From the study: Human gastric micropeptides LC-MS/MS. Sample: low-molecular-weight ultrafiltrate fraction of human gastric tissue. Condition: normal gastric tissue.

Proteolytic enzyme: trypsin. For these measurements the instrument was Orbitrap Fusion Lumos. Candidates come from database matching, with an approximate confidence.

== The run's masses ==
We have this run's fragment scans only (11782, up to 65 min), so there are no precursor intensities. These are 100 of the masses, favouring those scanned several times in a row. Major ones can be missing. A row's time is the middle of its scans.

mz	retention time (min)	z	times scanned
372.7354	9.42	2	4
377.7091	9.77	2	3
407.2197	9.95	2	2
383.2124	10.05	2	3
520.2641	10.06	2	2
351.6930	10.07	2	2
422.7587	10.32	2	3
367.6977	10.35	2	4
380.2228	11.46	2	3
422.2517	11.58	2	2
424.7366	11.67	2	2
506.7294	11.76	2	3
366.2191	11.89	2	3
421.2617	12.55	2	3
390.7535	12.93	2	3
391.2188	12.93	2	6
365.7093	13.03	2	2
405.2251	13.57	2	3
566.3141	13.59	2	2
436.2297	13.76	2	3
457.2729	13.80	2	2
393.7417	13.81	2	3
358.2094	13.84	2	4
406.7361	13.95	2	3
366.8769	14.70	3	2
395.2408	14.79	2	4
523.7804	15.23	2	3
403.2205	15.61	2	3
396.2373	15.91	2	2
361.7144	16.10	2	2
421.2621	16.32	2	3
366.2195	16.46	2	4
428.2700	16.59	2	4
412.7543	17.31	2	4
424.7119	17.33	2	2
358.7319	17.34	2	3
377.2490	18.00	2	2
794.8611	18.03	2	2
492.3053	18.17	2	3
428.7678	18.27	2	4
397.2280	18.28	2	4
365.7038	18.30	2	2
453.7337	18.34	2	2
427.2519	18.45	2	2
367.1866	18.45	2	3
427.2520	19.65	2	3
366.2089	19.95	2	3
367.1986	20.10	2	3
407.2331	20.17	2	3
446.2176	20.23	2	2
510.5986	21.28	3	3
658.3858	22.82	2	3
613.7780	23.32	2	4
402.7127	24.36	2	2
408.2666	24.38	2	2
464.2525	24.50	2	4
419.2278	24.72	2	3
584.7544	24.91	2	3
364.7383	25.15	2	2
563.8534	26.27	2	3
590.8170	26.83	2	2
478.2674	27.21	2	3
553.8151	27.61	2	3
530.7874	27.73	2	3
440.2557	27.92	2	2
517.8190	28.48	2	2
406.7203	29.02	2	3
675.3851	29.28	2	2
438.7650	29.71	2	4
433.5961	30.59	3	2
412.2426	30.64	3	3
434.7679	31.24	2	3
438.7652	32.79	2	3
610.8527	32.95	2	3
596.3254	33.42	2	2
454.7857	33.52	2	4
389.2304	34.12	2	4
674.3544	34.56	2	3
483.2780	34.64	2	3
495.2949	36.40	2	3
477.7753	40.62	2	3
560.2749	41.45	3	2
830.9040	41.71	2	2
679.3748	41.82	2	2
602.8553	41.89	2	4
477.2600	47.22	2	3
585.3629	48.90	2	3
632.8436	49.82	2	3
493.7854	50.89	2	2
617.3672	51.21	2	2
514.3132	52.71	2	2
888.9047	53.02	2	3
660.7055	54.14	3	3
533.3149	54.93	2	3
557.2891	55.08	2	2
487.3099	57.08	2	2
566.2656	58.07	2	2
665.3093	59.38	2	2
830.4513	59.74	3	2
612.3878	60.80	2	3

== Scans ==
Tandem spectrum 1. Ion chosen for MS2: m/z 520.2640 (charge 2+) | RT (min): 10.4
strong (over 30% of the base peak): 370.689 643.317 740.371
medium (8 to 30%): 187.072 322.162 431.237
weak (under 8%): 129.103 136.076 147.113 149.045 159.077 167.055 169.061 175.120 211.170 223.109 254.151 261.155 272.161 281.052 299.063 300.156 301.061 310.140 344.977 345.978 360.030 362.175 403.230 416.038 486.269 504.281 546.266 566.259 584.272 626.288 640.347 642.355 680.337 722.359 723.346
Peptide: EGIPPDQQR
Probability correct: 0.99
Runners-up: nothing close
Fragment assignments: y6++ at 370.689, y6 at 740.371, y5 at 643.317, b2 at 187.072, y5++ at 322.162, y3 at 431.237, y4 at 546.266, b2-H2O at 169.061, y6-NH3 at 723.346, y1 at 175.120, b3 at 300.156, a3 at 272.161, y6-H2O at 722.359, internal-PPD at 310.140, y5-NH3 at 626.288, a2 at 159.077, internal-PPDQQ at 566.259, y6-NH3++ at 362.175

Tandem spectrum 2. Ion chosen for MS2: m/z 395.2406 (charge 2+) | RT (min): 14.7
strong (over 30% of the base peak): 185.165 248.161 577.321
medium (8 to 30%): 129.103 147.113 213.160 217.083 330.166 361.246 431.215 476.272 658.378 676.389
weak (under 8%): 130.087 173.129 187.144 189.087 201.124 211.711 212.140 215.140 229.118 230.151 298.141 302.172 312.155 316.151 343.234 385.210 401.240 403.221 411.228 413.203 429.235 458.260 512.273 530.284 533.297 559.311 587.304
Peptide: LVTDLTK
Probability correct: 0.99
Runners-up: nothing close
Fragment assignments: a2 at 185.165, y5 at 577.321, y2 at 248.161, y6 at 676.389, y3 at 361.246, b2 at 213.160, internal-TDL at 330.166, y1 at 147.113, y1-H2O at 129.103, internal-TD at 217.083, internal-TDLT at 431.215, y4 at 476.272, y6-H2O at 658.378, y2-H2O at 230.151, internal-VTD at 316.151, y5-H2O at 559.311, y1-NH3 at 130.087, internal-LT at 215.140, y3-H2O at 343.234, internal-VT at 201.124, internal-VTD-H2O at 298.141, internal-TDL-H2O at 312.155, b4 at 429.235, internal-LT-CO at 187.144, a4 at 401.240, internal-TD-CO at 189.087, internal-DL at 229.118, b4-H2O at 411.228, internal-VT-CO at 173.129, y4-H2O at 458.260

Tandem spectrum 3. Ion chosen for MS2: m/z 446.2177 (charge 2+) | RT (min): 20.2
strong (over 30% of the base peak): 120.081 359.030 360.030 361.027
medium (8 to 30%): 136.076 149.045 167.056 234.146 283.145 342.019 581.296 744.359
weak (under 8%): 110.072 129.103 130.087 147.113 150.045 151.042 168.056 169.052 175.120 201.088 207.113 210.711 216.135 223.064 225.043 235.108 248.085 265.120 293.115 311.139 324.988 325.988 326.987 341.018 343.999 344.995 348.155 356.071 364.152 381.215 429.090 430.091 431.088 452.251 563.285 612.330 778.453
Peptide: FYEAFSK
Probability correct: 0.99
Runners-up: nothing close
Fragment assignments: immonium F at 120.081, immonium Y at 136.076, a2 at 283.145, y5 at 581.296, y2 at 234.146, y6 at 744.359, y1-H2O at 129.103, y3 at 381.215, y4 at 452.251, y1 at 147.113, y5-H2O at 563.285, internal-YEA at 364.152, y2-H2O at 216.135, y1-NH3 at 130.087, b2 at 311.139, internal-EAF at 348.155

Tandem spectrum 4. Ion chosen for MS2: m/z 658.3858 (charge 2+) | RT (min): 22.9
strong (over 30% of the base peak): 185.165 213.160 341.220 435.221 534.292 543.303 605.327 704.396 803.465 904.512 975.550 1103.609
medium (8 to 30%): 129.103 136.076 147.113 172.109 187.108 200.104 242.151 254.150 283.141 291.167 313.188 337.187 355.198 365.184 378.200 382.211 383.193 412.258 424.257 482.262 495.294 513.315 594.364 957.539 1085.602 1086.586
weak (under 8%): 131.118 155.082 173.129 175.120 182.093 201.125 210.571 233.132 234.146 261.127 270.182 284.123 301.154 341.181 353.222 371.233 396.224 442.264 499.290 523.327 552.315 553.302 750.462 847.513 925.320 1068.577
Peptide: VLQATVVAVGSGSK
Probability correct: 0.99
Runners-up: nothing close
Fragment assignments: y8 at 704.396, a2 at 185.165, y11 at 975.550, y10 at 904.512, y7 at 605.327, y5 at 435.221, y6 at 534.292, y12-H2O++ at 543.303, y9 at 803.465, b2 at 213.160, b3 at 341.220, y12 at 1103.609, internal-LQ at 242.151, internal-QA at 200.104, y12-NH3 at 1086.586, y4 at 378.200, y1-H2O at 129.103, internal-QAT-H2O at 283.141, b5-H2O at 495.294, internal-QA-CO at 172.109, y11-H2O at 957.539, y3 at 291.167, y1 at 147.113, internal-LQA at 313.188, b4 at 412.258, b6-H2O at 594.364, y12-H2O at 1085.602, internal-ATVV at 371.233, internal-QAT at 301.154, internal-TV at 201.125, internal-TV-CO at 173.129, y2 at 234.146, internal-VVA at 270.182

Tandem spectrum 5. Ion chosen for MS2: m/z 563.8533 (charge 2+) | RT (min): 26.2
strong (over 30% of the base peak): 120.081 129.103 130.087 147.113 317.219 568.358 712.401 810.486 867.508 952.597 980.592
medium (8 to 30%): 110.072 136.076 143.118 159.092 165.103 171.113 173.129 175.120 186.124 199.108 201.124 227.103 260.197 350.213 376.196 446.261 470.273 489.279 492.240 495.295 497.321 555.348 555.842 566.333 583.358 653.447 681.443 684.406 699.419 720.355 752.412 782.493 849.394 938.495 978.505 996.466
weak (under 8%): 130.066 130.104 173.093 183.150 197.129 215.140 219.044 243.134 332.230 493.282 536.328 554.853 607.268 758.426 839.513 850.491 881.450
Peptide: RVLQALEGLK
Probability correct: 0.99
Runners-up: nothing close
Fragment assignments: y1-H2O at 129.103, y1 at 147.113, b8 at 867.508, y1-NH3 at 130.087, a9 at 952.597, y3 at 317.219, b7 at 810.486, b9 at 980.592, b5 at 568.358, b6 at 681.443, internal-GL-CO at 143.118, a7 at 782.493, y2 at 260.197, internal-GL at 171.113, a6 at 653.447, b4 at 497.321, y4 at 446.261, a8 at 839.513, internal-LE at 243.134, parent-H2O++ at 554.853, internal-LE-CO at 215.140, y1-H2O 13C at 130.104

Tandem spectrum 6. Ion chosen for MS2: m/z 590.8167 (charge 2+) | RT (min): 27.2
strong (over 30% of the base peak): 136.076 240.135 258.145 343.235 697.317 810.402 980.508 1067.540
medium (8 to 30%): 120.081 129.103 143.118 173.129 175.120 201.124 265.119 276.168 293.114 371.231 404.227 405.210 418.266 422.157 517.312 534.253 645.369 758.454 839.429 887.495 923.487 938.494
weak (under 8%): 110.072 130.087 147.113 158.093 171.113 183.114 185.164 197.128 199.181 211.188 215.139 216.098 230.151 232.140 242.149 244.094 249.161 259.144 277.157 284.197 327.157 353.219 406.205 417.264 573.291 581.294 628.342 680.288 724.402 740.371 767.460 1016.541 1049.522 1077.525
Peptide: ISGLIYEETR
Probability correct: 0.99
Runners-up: nothing close
Fragment assignments: y5 at 697.317, y6 at 810.402, y9 at 1067.540, y8 at 980.508, b3 at 258.145, b3-H2O at 240.135, a4 at 343.235, immonium Y at 136.076, a2 at 173.129, b2 at 201.124, y2 at 276.168, y1 at 175.120, b4 at 371.231, y4 at 534.253, internal-YE-CO at 265.119, internal-YE at 293.114, internal-GL-CO at 143.118, y3 at 405.210, y7 at 923.487, internal-YEE at 422.157, y1-NH3 at 158.093, y2-NH3 at 259.144, y9-H2O at 1049.522, internal-GL at 171.113, a3 at 230.151, b2-H2O at 183.114, y5-NH3 at 680.288, internal-IY-CO at 249.161, internal-IY at 277.157, internal-GLI at 284.197, b4-H2O at 353.219
Likely also present: YQELQITAGR [z=2] - y2 at 232.140, y4 at 404.227, y5 at 517.312, y6 at 645.369, y7 at 758.454, y8 at 887.495

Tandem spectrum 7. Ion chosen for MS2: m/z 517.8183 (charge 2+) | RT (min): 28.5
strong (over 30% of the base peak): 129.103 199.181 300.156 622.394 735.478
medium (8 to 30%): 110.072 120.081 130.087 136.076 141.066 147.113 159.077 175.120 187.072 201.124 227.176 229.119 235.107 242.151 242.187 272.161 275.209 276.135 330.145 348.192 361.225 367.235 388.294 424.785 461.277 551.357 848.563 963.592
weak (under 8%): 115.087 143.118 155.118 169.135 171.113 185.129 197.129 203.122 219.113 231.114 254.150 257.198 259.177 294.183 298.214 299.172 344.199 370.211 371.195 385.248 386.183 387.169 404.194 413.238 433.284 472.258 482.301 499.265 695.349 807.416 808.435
Peptide: ADLIAYLKK
Probability correct: 0.99
Runners-up: nothing close
Fragment assignments: y5 at 622.394, y1-H2O at 129.103, y6 at 735.478, b3 at 300.156, internal-LI-CO at 199.181, y2 at 275.209, b2 at 187.072, internal-IAY at 348.192, y1 at 147.113, y7 at 848.563, y4 at 551.357, a2 at 159.077, internal-LK at 242.187, immonium Y at 136.076, internal-LI at 227.176, y1-NH3 at 130.087, internal-AY at 235.107, internal-DL-CO at 201.124, y3 at 388.294, internal-LIAY at 461.277, a3 at 272.161, y7++ at 424.785, internal-DL at 229.119, y8 at 963.592, y2-H2O at 257.198, b4 at 413.238, internal-LIA at 298.214, a4 at 385.248, y8++ at 482.301, internal-IA at 185.129

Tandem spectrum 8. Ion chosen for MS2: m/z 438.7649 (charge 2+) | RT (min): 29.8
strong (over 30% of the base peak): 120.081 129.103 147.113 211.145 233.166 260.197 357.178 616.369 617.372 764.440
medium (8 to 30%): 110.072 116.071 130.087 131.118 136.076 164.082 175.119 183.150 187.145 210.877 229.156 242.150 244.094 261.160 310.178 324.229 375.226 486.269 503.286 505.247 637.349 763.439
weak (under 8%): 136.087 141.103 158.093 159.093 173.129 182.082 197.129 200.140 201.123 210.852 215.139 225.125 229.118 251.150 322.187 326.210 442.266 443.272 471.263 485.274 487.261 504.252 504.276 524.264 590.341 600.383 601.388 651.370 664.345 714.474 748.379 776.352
Peptide: IFLQDIK
Probability correct: 0.99
Runners-up: nothing close
Fragment assignments: immonium F at 120.081, a2 at 233.166, y5 at 616.369, y1-H2O at 129.103, y2 at 260.197, internal-LQD at 357.178, y1 at 147.113, b2 at 261.160, y1-NH3 at 130.087, y3 at 375.226, y6 at 763.439, y4 at 503.286, internal-FLQD at 504.252, b4-NH3 at 485.274

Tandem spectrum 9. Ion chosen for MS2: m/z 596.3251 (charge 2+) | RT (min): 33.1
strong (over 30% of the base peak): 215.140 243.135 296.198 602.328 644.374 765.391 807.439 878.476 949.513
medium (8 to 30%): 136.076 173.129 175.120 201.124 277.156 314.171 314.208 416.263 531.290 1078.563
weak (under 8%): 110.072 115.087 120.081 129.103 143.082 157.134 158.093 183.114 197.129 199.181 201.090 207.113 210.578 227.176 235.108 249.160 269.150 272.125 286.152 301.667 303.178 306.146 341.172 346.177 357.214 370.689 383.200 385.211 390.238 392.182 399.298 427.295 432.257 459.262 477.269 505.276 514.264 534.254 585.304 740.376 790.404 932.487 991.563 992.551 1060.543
Peptide: LEAAYLDLQR
Probability correct: 0.99
Runners-up: nothing close
Fragment assignments: y8 at 949.513, y7 at 878.476, b2 at 243.135, a2 at 215.140, y6 at 807.439, y5 at 644.374, y3 at 416.263, y4 at 531.290, b3 at 314.171, immonium Y at 136.076, y9 at 1078.563, y1 at 175.120, internal-YL at 277.156, internal-YL-CO at 249.160, internal-AAY at 306.146, internal-EAA at 272.125, y9-H2O at 1060.543, b4 at 385.211, y2-NH3 at 286.152, y2 at 303.178, internal-AA-CO at 115.087, internal-YLD at 392.182, internal-AY-CO at 207.113, internal-AY at 235.108, y1-NH3 at 158.093, a4 at 357.214, y8-NH3 at 932.487, internal-AA at 143.082, y4-NH3 at 514.264, y6-NH3 at 790.404
Likely also present: LSILYPATTGR [z=2] - b2 at 201.124, b3 at 314.208, b4 at 427.295, y5 at 505.276, y6 at 602.328, y7 at 765.391, y9 at 991.563

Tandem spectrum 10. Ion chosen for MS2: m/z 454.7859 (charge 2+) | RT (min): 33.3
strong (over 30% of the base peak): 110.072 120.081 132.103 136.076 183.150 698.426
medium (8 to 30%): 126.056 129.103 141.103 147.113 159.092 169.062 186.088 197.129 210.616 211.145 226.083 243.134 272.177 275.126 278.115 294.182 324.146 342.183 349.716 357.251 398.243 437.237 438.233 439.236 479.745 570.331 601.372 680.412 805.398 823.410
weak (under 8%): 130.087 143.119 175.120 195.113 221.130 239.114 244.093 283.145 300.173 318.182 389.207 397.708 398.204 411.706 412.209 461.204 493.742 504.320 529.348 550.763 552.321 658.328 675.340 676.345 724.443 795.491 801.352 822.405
Peptide: LPPPFPLK
Probability correct: 0.99
Runners-up: nothing close
Fragment assignments: y6 at 698.426, a2 at 183.150, immonium F at 120.081, y5 at 601.372, y3 at 357.251, y6++ at 349.716, y7++ at 398.243, b2 at 211.145, y1 at 147.113, y1-H2O at 129.103, internal-PPPF at 439.236, internal-PPF at 342.183, y1-NH3 at 130.087, b5 at 552.321, y4 at 504.320

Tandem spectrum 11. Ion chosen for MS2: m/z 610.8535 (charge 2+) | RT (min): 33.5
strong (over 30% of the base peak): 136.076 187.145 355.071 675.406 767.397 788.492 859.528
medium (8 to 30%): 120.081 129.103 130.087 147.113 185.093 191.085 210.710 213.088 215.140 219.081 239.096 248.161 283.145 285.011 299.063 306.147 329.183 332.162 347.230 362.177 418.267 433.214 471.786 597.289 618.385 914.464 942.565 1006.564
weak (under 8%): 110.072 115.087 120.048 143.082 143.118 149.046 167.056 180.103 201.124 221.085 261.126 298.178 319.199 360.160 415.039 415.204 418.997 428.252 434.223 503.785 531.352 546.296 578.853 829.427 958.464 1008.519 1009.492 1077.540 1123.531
Peptide: TLM(ox)ALGSLAVTK
Probability correct: 0.99
Runners-up: nothing close
Fragment assignments: a2 at 187.145, y7 at 675.406, y9 at 859.528, y8 at 788.492, y10 at 1006.564, y2 at 248.161, internal-M(ox)A at 219.081, b2 at 215.140, y1-H2O at 129.103, y10-CH4SO at 942.565, y1 at 147.113, b3 at 362.177, internal-M(ox)A-CO at 191.085, internal-LM(ox)A at 332.162, b4 at 433.214, y4 at 418.267, y10-CH4SO++ at 471.786, y3 at 347.230, internal-ALGS at 329.183, y6 at 618.385, y1-NH3 at 130.087, internal-LM(ox) at 261.126, y5 at 531.352, parent-CH4SO++ at 578.853, b4-H2O at 415.204, b5 at 546.296, internal-SL at 201.124, b3-CH4SO at 298.178, y10++ at 503.785

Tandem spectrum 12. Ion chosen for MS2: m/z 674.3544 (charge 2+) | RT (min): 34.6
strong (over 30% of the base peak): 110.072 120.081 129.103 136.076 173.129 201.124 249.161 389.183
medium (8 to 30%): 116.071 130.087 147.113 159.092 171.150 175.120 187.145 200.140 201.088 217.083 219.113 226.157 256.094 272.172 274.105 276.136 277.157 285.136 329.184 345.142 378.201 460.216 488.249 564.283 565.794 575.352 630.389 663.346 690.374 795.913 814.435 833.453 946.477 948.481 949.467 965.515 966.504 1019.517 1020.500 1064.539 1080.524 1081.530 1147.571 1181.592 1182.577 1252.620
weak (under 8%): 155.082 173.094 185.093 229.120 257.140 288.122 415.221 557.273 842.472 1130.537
Peptide: SIQADGLVWGSSK
Probability correct: 0.99
Runners-up: nothing close
Fragment assignments: a2 at 173.129, y1-H2O at 129.103, b2 at 201.124, y5 at 564.283, y1 at 147.113, y10 at 1019.517, b3 at 329.184, y9 at 948.481, y4 at 378.201, y6 at 663.346, y1-NH3 at 130.087, immonium W at 159.092, y8 at 833.453, y11 at 1147.571, y11-NH3 at 1130.537

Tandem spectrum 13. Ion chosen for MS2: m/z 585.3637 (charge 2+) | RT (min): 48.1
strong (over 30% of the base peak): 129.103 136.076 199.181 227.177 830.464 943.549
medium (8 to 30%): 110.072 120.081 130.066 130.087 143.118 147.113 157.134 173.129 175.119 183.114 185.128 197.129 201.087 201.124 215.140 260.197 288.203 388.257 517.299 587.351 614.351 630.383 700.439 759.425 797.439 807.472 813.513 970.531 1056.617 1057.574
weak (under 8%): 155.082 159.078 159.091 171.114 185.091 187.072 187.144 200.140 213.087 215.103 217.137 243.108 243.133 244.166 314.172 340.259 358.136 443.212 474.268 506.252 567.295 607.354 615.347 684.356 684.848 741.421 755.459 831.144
Peptide: ILLAELEQLK
Probability correct: 0.99
Runners-up: nothing close
Fragment assignments: a2 at 199.181, b2 at 227.177, y8 at 943.549, y7 at 830.464, y1-H2O at 129.103, y1 at 147.113, y6 at 759.425, y5 at 630.383, y2 at 260.197, y1-NH3 at 130.087, internal-EL-CO at 215.140, internal-AE at 201.087, internal-LA at 185.128, y4 at 517.299, internal-LA-CO at 157.134, y3 at 388.257, internal-LAE at 314.172, b3 at 340.259, internal-AELE at 443.212, y6-H2O at 741.421, internal-EL at 243.133

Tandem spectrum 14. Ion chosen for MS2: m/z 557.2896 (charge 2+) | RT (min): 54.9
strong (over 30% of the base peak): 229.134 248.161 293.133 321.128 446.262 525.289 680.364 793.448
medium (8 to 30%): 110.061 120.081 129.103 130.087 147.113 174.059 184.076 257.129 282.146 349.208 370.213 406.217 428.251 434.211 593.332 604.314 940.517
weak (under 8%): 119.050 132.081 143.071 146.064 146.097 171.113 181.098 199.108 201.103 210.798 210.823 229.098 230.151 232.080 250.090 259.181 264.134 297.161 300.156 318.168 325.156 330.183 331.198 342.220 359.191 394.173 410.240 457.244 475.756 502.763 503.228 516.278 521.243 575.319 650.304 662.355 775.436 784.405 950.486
Peptide: (+26)-M(ox)FLSFPTTK
Probability correct: 0.90
Runners-up: nothing close
Fragment assignments: a2 at 293.133, y4 at 446.262, y6 at 680.364, b2 at 321.128, y7 at 793.448, parent-CH4SO++ at 525.289, y2 at 248.161, y1 at 147.113, a3 at 406.217, b2-CH4SO at 257.129, y4-H2O at 428.251, y1-H2O at 129.103, y5 at 593.332, b3 at 434.211, b1 at 174.059, immonium F at 120.081, y1-NH3 at 130.087, internal-PTT-H2O at 282.146, b5-CH4SO at 604.314, b3-CH4SO at 370.213, y3 at 349.208, y8 at 940.517, y2-H2O at 230.151, y6-H2O at 662.355, internal-PT at 199.108, y7-H2O at 775.436, a1 at 146.064, y5-H2O at 575.319, internal-PT-H2O at 181.098, b4 at 521.243, internal-PTT at 300.156, b4-CH4SO at 457.244, y3-H2O at 331.198, internal-PT-CO at 171.113, b5-H2O at 650.304

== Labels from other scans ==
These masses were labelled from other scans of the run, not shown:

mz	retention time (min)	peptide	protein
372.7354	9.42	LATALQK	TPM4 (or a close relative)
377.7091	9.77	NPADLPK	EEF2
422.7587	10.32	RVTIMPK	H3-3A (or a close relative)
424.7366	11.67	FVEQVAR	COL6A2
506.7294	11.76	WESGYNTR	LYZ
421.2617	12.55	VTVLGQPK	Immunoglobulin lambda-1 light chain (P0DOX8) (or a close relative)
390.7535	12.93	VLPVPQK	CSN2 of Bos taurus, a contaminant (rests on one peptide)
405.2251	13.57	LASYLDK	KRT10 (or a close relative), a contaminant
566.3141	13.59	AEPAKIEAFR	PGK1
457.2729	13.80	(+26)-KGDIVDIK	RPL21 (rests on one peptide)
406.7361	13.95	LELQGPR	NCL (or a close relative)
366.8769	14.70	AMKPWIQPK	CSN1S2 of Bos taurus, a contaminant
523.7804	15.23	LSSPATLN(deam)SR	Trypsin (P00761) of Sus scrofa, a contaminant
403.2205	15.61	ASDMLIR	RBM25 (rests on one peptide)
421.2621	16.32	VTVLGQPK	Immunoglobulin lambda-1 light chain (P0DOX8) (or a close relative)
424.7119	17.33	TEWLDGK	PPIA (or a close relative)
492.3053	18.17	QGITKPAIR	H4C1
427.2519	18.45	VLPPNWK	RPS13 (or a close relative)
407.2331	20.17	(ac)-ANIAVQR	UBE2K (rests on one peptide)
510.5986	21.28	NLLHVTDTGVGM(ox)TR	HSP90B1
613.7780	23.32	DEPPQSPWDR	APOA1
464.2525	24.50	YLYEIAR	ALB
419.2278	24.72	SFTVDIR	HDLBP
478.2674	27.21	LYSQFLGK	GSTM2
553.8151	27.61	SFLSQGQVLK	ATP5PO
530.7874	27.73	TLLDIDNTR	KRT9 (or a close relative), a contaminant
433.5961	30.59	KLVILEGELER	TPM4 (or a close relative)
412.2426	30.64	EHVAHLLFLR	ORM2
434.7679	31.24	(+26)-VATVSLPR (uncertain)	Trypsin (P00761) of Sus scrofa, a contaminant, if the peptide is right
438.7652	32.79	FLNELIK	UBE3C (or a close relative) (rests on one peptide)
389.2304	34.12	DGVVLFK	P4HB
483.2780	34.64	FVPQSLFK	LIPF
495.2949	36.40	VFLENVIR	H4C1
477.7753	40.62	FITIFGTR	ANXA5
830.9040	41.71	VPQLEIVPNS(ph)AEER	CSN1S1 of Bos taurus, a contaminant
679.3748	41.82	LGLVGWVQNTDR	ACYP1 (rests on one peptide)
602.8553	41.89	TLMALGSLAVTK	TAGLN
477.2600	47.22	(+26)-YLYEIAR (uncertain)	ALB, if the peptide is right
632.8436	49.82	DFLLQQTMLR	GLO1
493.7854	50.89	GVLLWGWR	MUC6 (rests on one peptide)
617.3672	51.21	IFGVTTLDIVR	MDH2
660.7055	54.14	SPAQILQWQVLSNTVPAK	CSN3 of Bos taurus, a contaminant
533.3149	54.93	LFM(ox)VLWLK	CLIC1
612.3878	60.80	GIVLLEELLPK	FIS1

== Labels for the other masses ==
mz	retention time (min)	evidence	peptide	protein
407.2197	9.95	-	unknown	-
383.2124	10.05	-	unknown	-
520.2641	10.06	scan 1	EGIPPDQQR	UBA52 (or a close relative)
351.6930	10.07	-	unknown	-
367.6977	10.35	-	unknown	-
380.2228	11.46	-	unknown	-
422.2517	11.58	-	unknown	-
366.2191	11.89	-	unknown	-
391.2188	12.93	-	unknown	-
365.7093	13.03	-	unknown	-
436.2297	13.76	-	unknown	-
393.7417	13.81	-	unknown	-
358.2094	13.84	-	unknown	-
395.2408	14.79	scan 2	LVTDLTK	ALB
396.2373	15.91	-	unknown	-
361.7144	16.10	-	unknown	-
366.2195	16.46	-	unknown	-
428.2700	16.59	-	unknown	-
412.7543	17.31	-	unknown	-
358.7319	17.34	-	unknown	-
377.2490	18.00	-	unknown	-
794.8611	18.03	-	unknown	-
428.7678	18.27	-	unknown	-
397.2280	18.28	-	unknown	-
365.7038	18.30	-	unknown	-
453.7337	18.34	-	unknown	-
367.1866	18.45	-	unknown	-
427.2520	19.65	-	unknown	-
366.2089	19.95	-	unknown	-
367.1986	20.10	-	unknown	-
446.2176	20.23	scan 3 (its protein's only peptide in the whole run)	FYEAFSK	HSP90AB1 (rests on one peptide)
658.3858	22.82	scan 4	VLQATVVAVGSGSK	HSPE1
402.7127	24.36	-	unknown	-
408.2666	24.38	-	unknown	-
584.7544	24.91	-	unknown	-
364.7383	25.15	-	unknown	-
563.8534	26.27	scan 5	RVLQALEGLK	RPS19
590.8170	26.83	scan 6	ISGLIYEETR	H4C1
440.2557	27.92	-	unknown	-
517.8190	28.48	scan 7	ADLIAYLKK	CYCS
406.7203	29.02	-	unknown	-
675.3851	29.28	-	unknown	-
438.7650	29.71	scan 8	IFLQDIK	FTH1
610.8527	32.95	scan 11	TLM(ox)ALGSLAVTK	TAGLN
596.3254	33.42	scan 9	LEAAYLDLQR	TBCA
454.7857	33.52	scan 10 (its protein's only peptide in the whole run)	LPPPFPLK	TPSB2 (or a close relative) (rests on one peptide)
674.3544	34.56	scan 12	SIQADGLVWGSSK	EEF1B2
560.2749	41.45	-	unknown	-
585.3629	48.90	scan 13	ILLAELEQLK	VIM
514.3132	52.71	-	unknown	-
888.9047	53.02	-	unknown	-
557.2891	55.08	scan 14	(+26)-M(ox)FLSFPTTK	HBA1 (or a close relative)
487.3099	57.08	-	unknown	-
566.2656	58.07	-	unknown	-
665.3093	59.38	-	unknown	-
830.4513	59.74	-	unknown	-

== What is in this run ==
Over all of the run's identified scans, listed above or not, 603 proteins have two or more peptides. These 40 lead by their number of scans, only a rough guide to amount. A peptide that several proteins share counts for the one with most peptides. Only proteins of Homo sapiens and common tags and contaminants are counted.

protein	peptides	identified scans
Albumin (ALB, P02768)	22	80
Trypsin (P00761, Sus scrofa), a common contaminant	6	55
Hemoglobin subunit alpha (HBA1, P69905)	18	41
Transgelin (TAGLN, Q01995)	18	37
Keratin, type II cytoskeletal 1 (KRT1, P04264), a common contaminant	16	33
Endoplasmin (HSP90B1, P14625)	23	29
Hemoglobin subunit beta (HBB, P68871)	13	29
Peptidyl-prolyl cis-trans isomerase B (PPIB, P23284)	12	26
Cytochrome c (CYCS, P99999)	11	24
ATP synthase F(1) complex subunit alpha, mitochondrial (ATP5F1A, P25705)	16	23
Talin-1 (TLN1, Q9Y490)	18	22
Vimentin (VIM, P08670)	15	22
Actin, cytoplasmic 2 (ACTG1, P63261) (or a close relative)	17	20
Keratin, type I cytoskeletal 10 (KRT10, P13645), a common contaminant	13	20
Keratin, type II cytoskeletal 8 (KRT8, P05787)	17	19
Tropomyosin alpha-4 chain (TPM4, P67936)	13	19
Histone H4 (H4C1, P62805)	8	19
Prelamin-A/C (LMNA, P02545)	15	18
Annexin A6 (ANXA6, P08133)	16	17
Keratin, type II cytoskeletal 2 epidermal (KRT2, P35908), a common contaminant	13	17
ATP synthase F(1) complex subunit beta, mitochondrial (ATP5F1B, P06576)	11	17
Gastric triacylglycerol lipase (LIPF, P07098)	9	17
Collagen alpha-3(VI) chain (COL6A3, P12111)	13	16
Keratin, type I cytoskeletal 9 (KRT9, P35527), a common contaminant	11	16
60 kDa heat shock protein, mitochondrial (HSPD1, P10809)	13	15
Vinculin (VCL, P18206)	13	15
Ubiquitin-ribosomal protein eL40 fusion protein (UBA52, P62987) (or a close relative)	6	15
Elongation factor 1-alpha 1 (EEF1A1, P68104) (or a close relative)	12	14
Transgelin-2 (TAGLN2, P37802)	6	14
Eukaryotic translation initiation factor 3 subunit A (EIF3A, Q14152)	12	13
Caldesmon (CALD1, Q05682)	11	13
Protein disulfide-isomerase A3 (PDIA3, P30101)	10	13
10 kDa heat shock protein, mitochondrial (HSPE1, P61604)	8	13
Peptidyl-prolyl cis-trans isomerase A (PPIA, P62937)	8	13
Heat shock 70 kDa protein 1A (HSPA1A, P0DMV8)	11	12
Small ribosomal subunit protein uS13 (RPS18, P62269)	9	12
Ribosome-binding protein 1 (RRBP1, Q9P2E9)	9	12
Annexin A5 (ANXA5, P08758)	8	12
Albumin (ALB, P02769, Bos taurus), a common contaminant	7	12
Myeloperoxidase (MPO, P05164)	9	11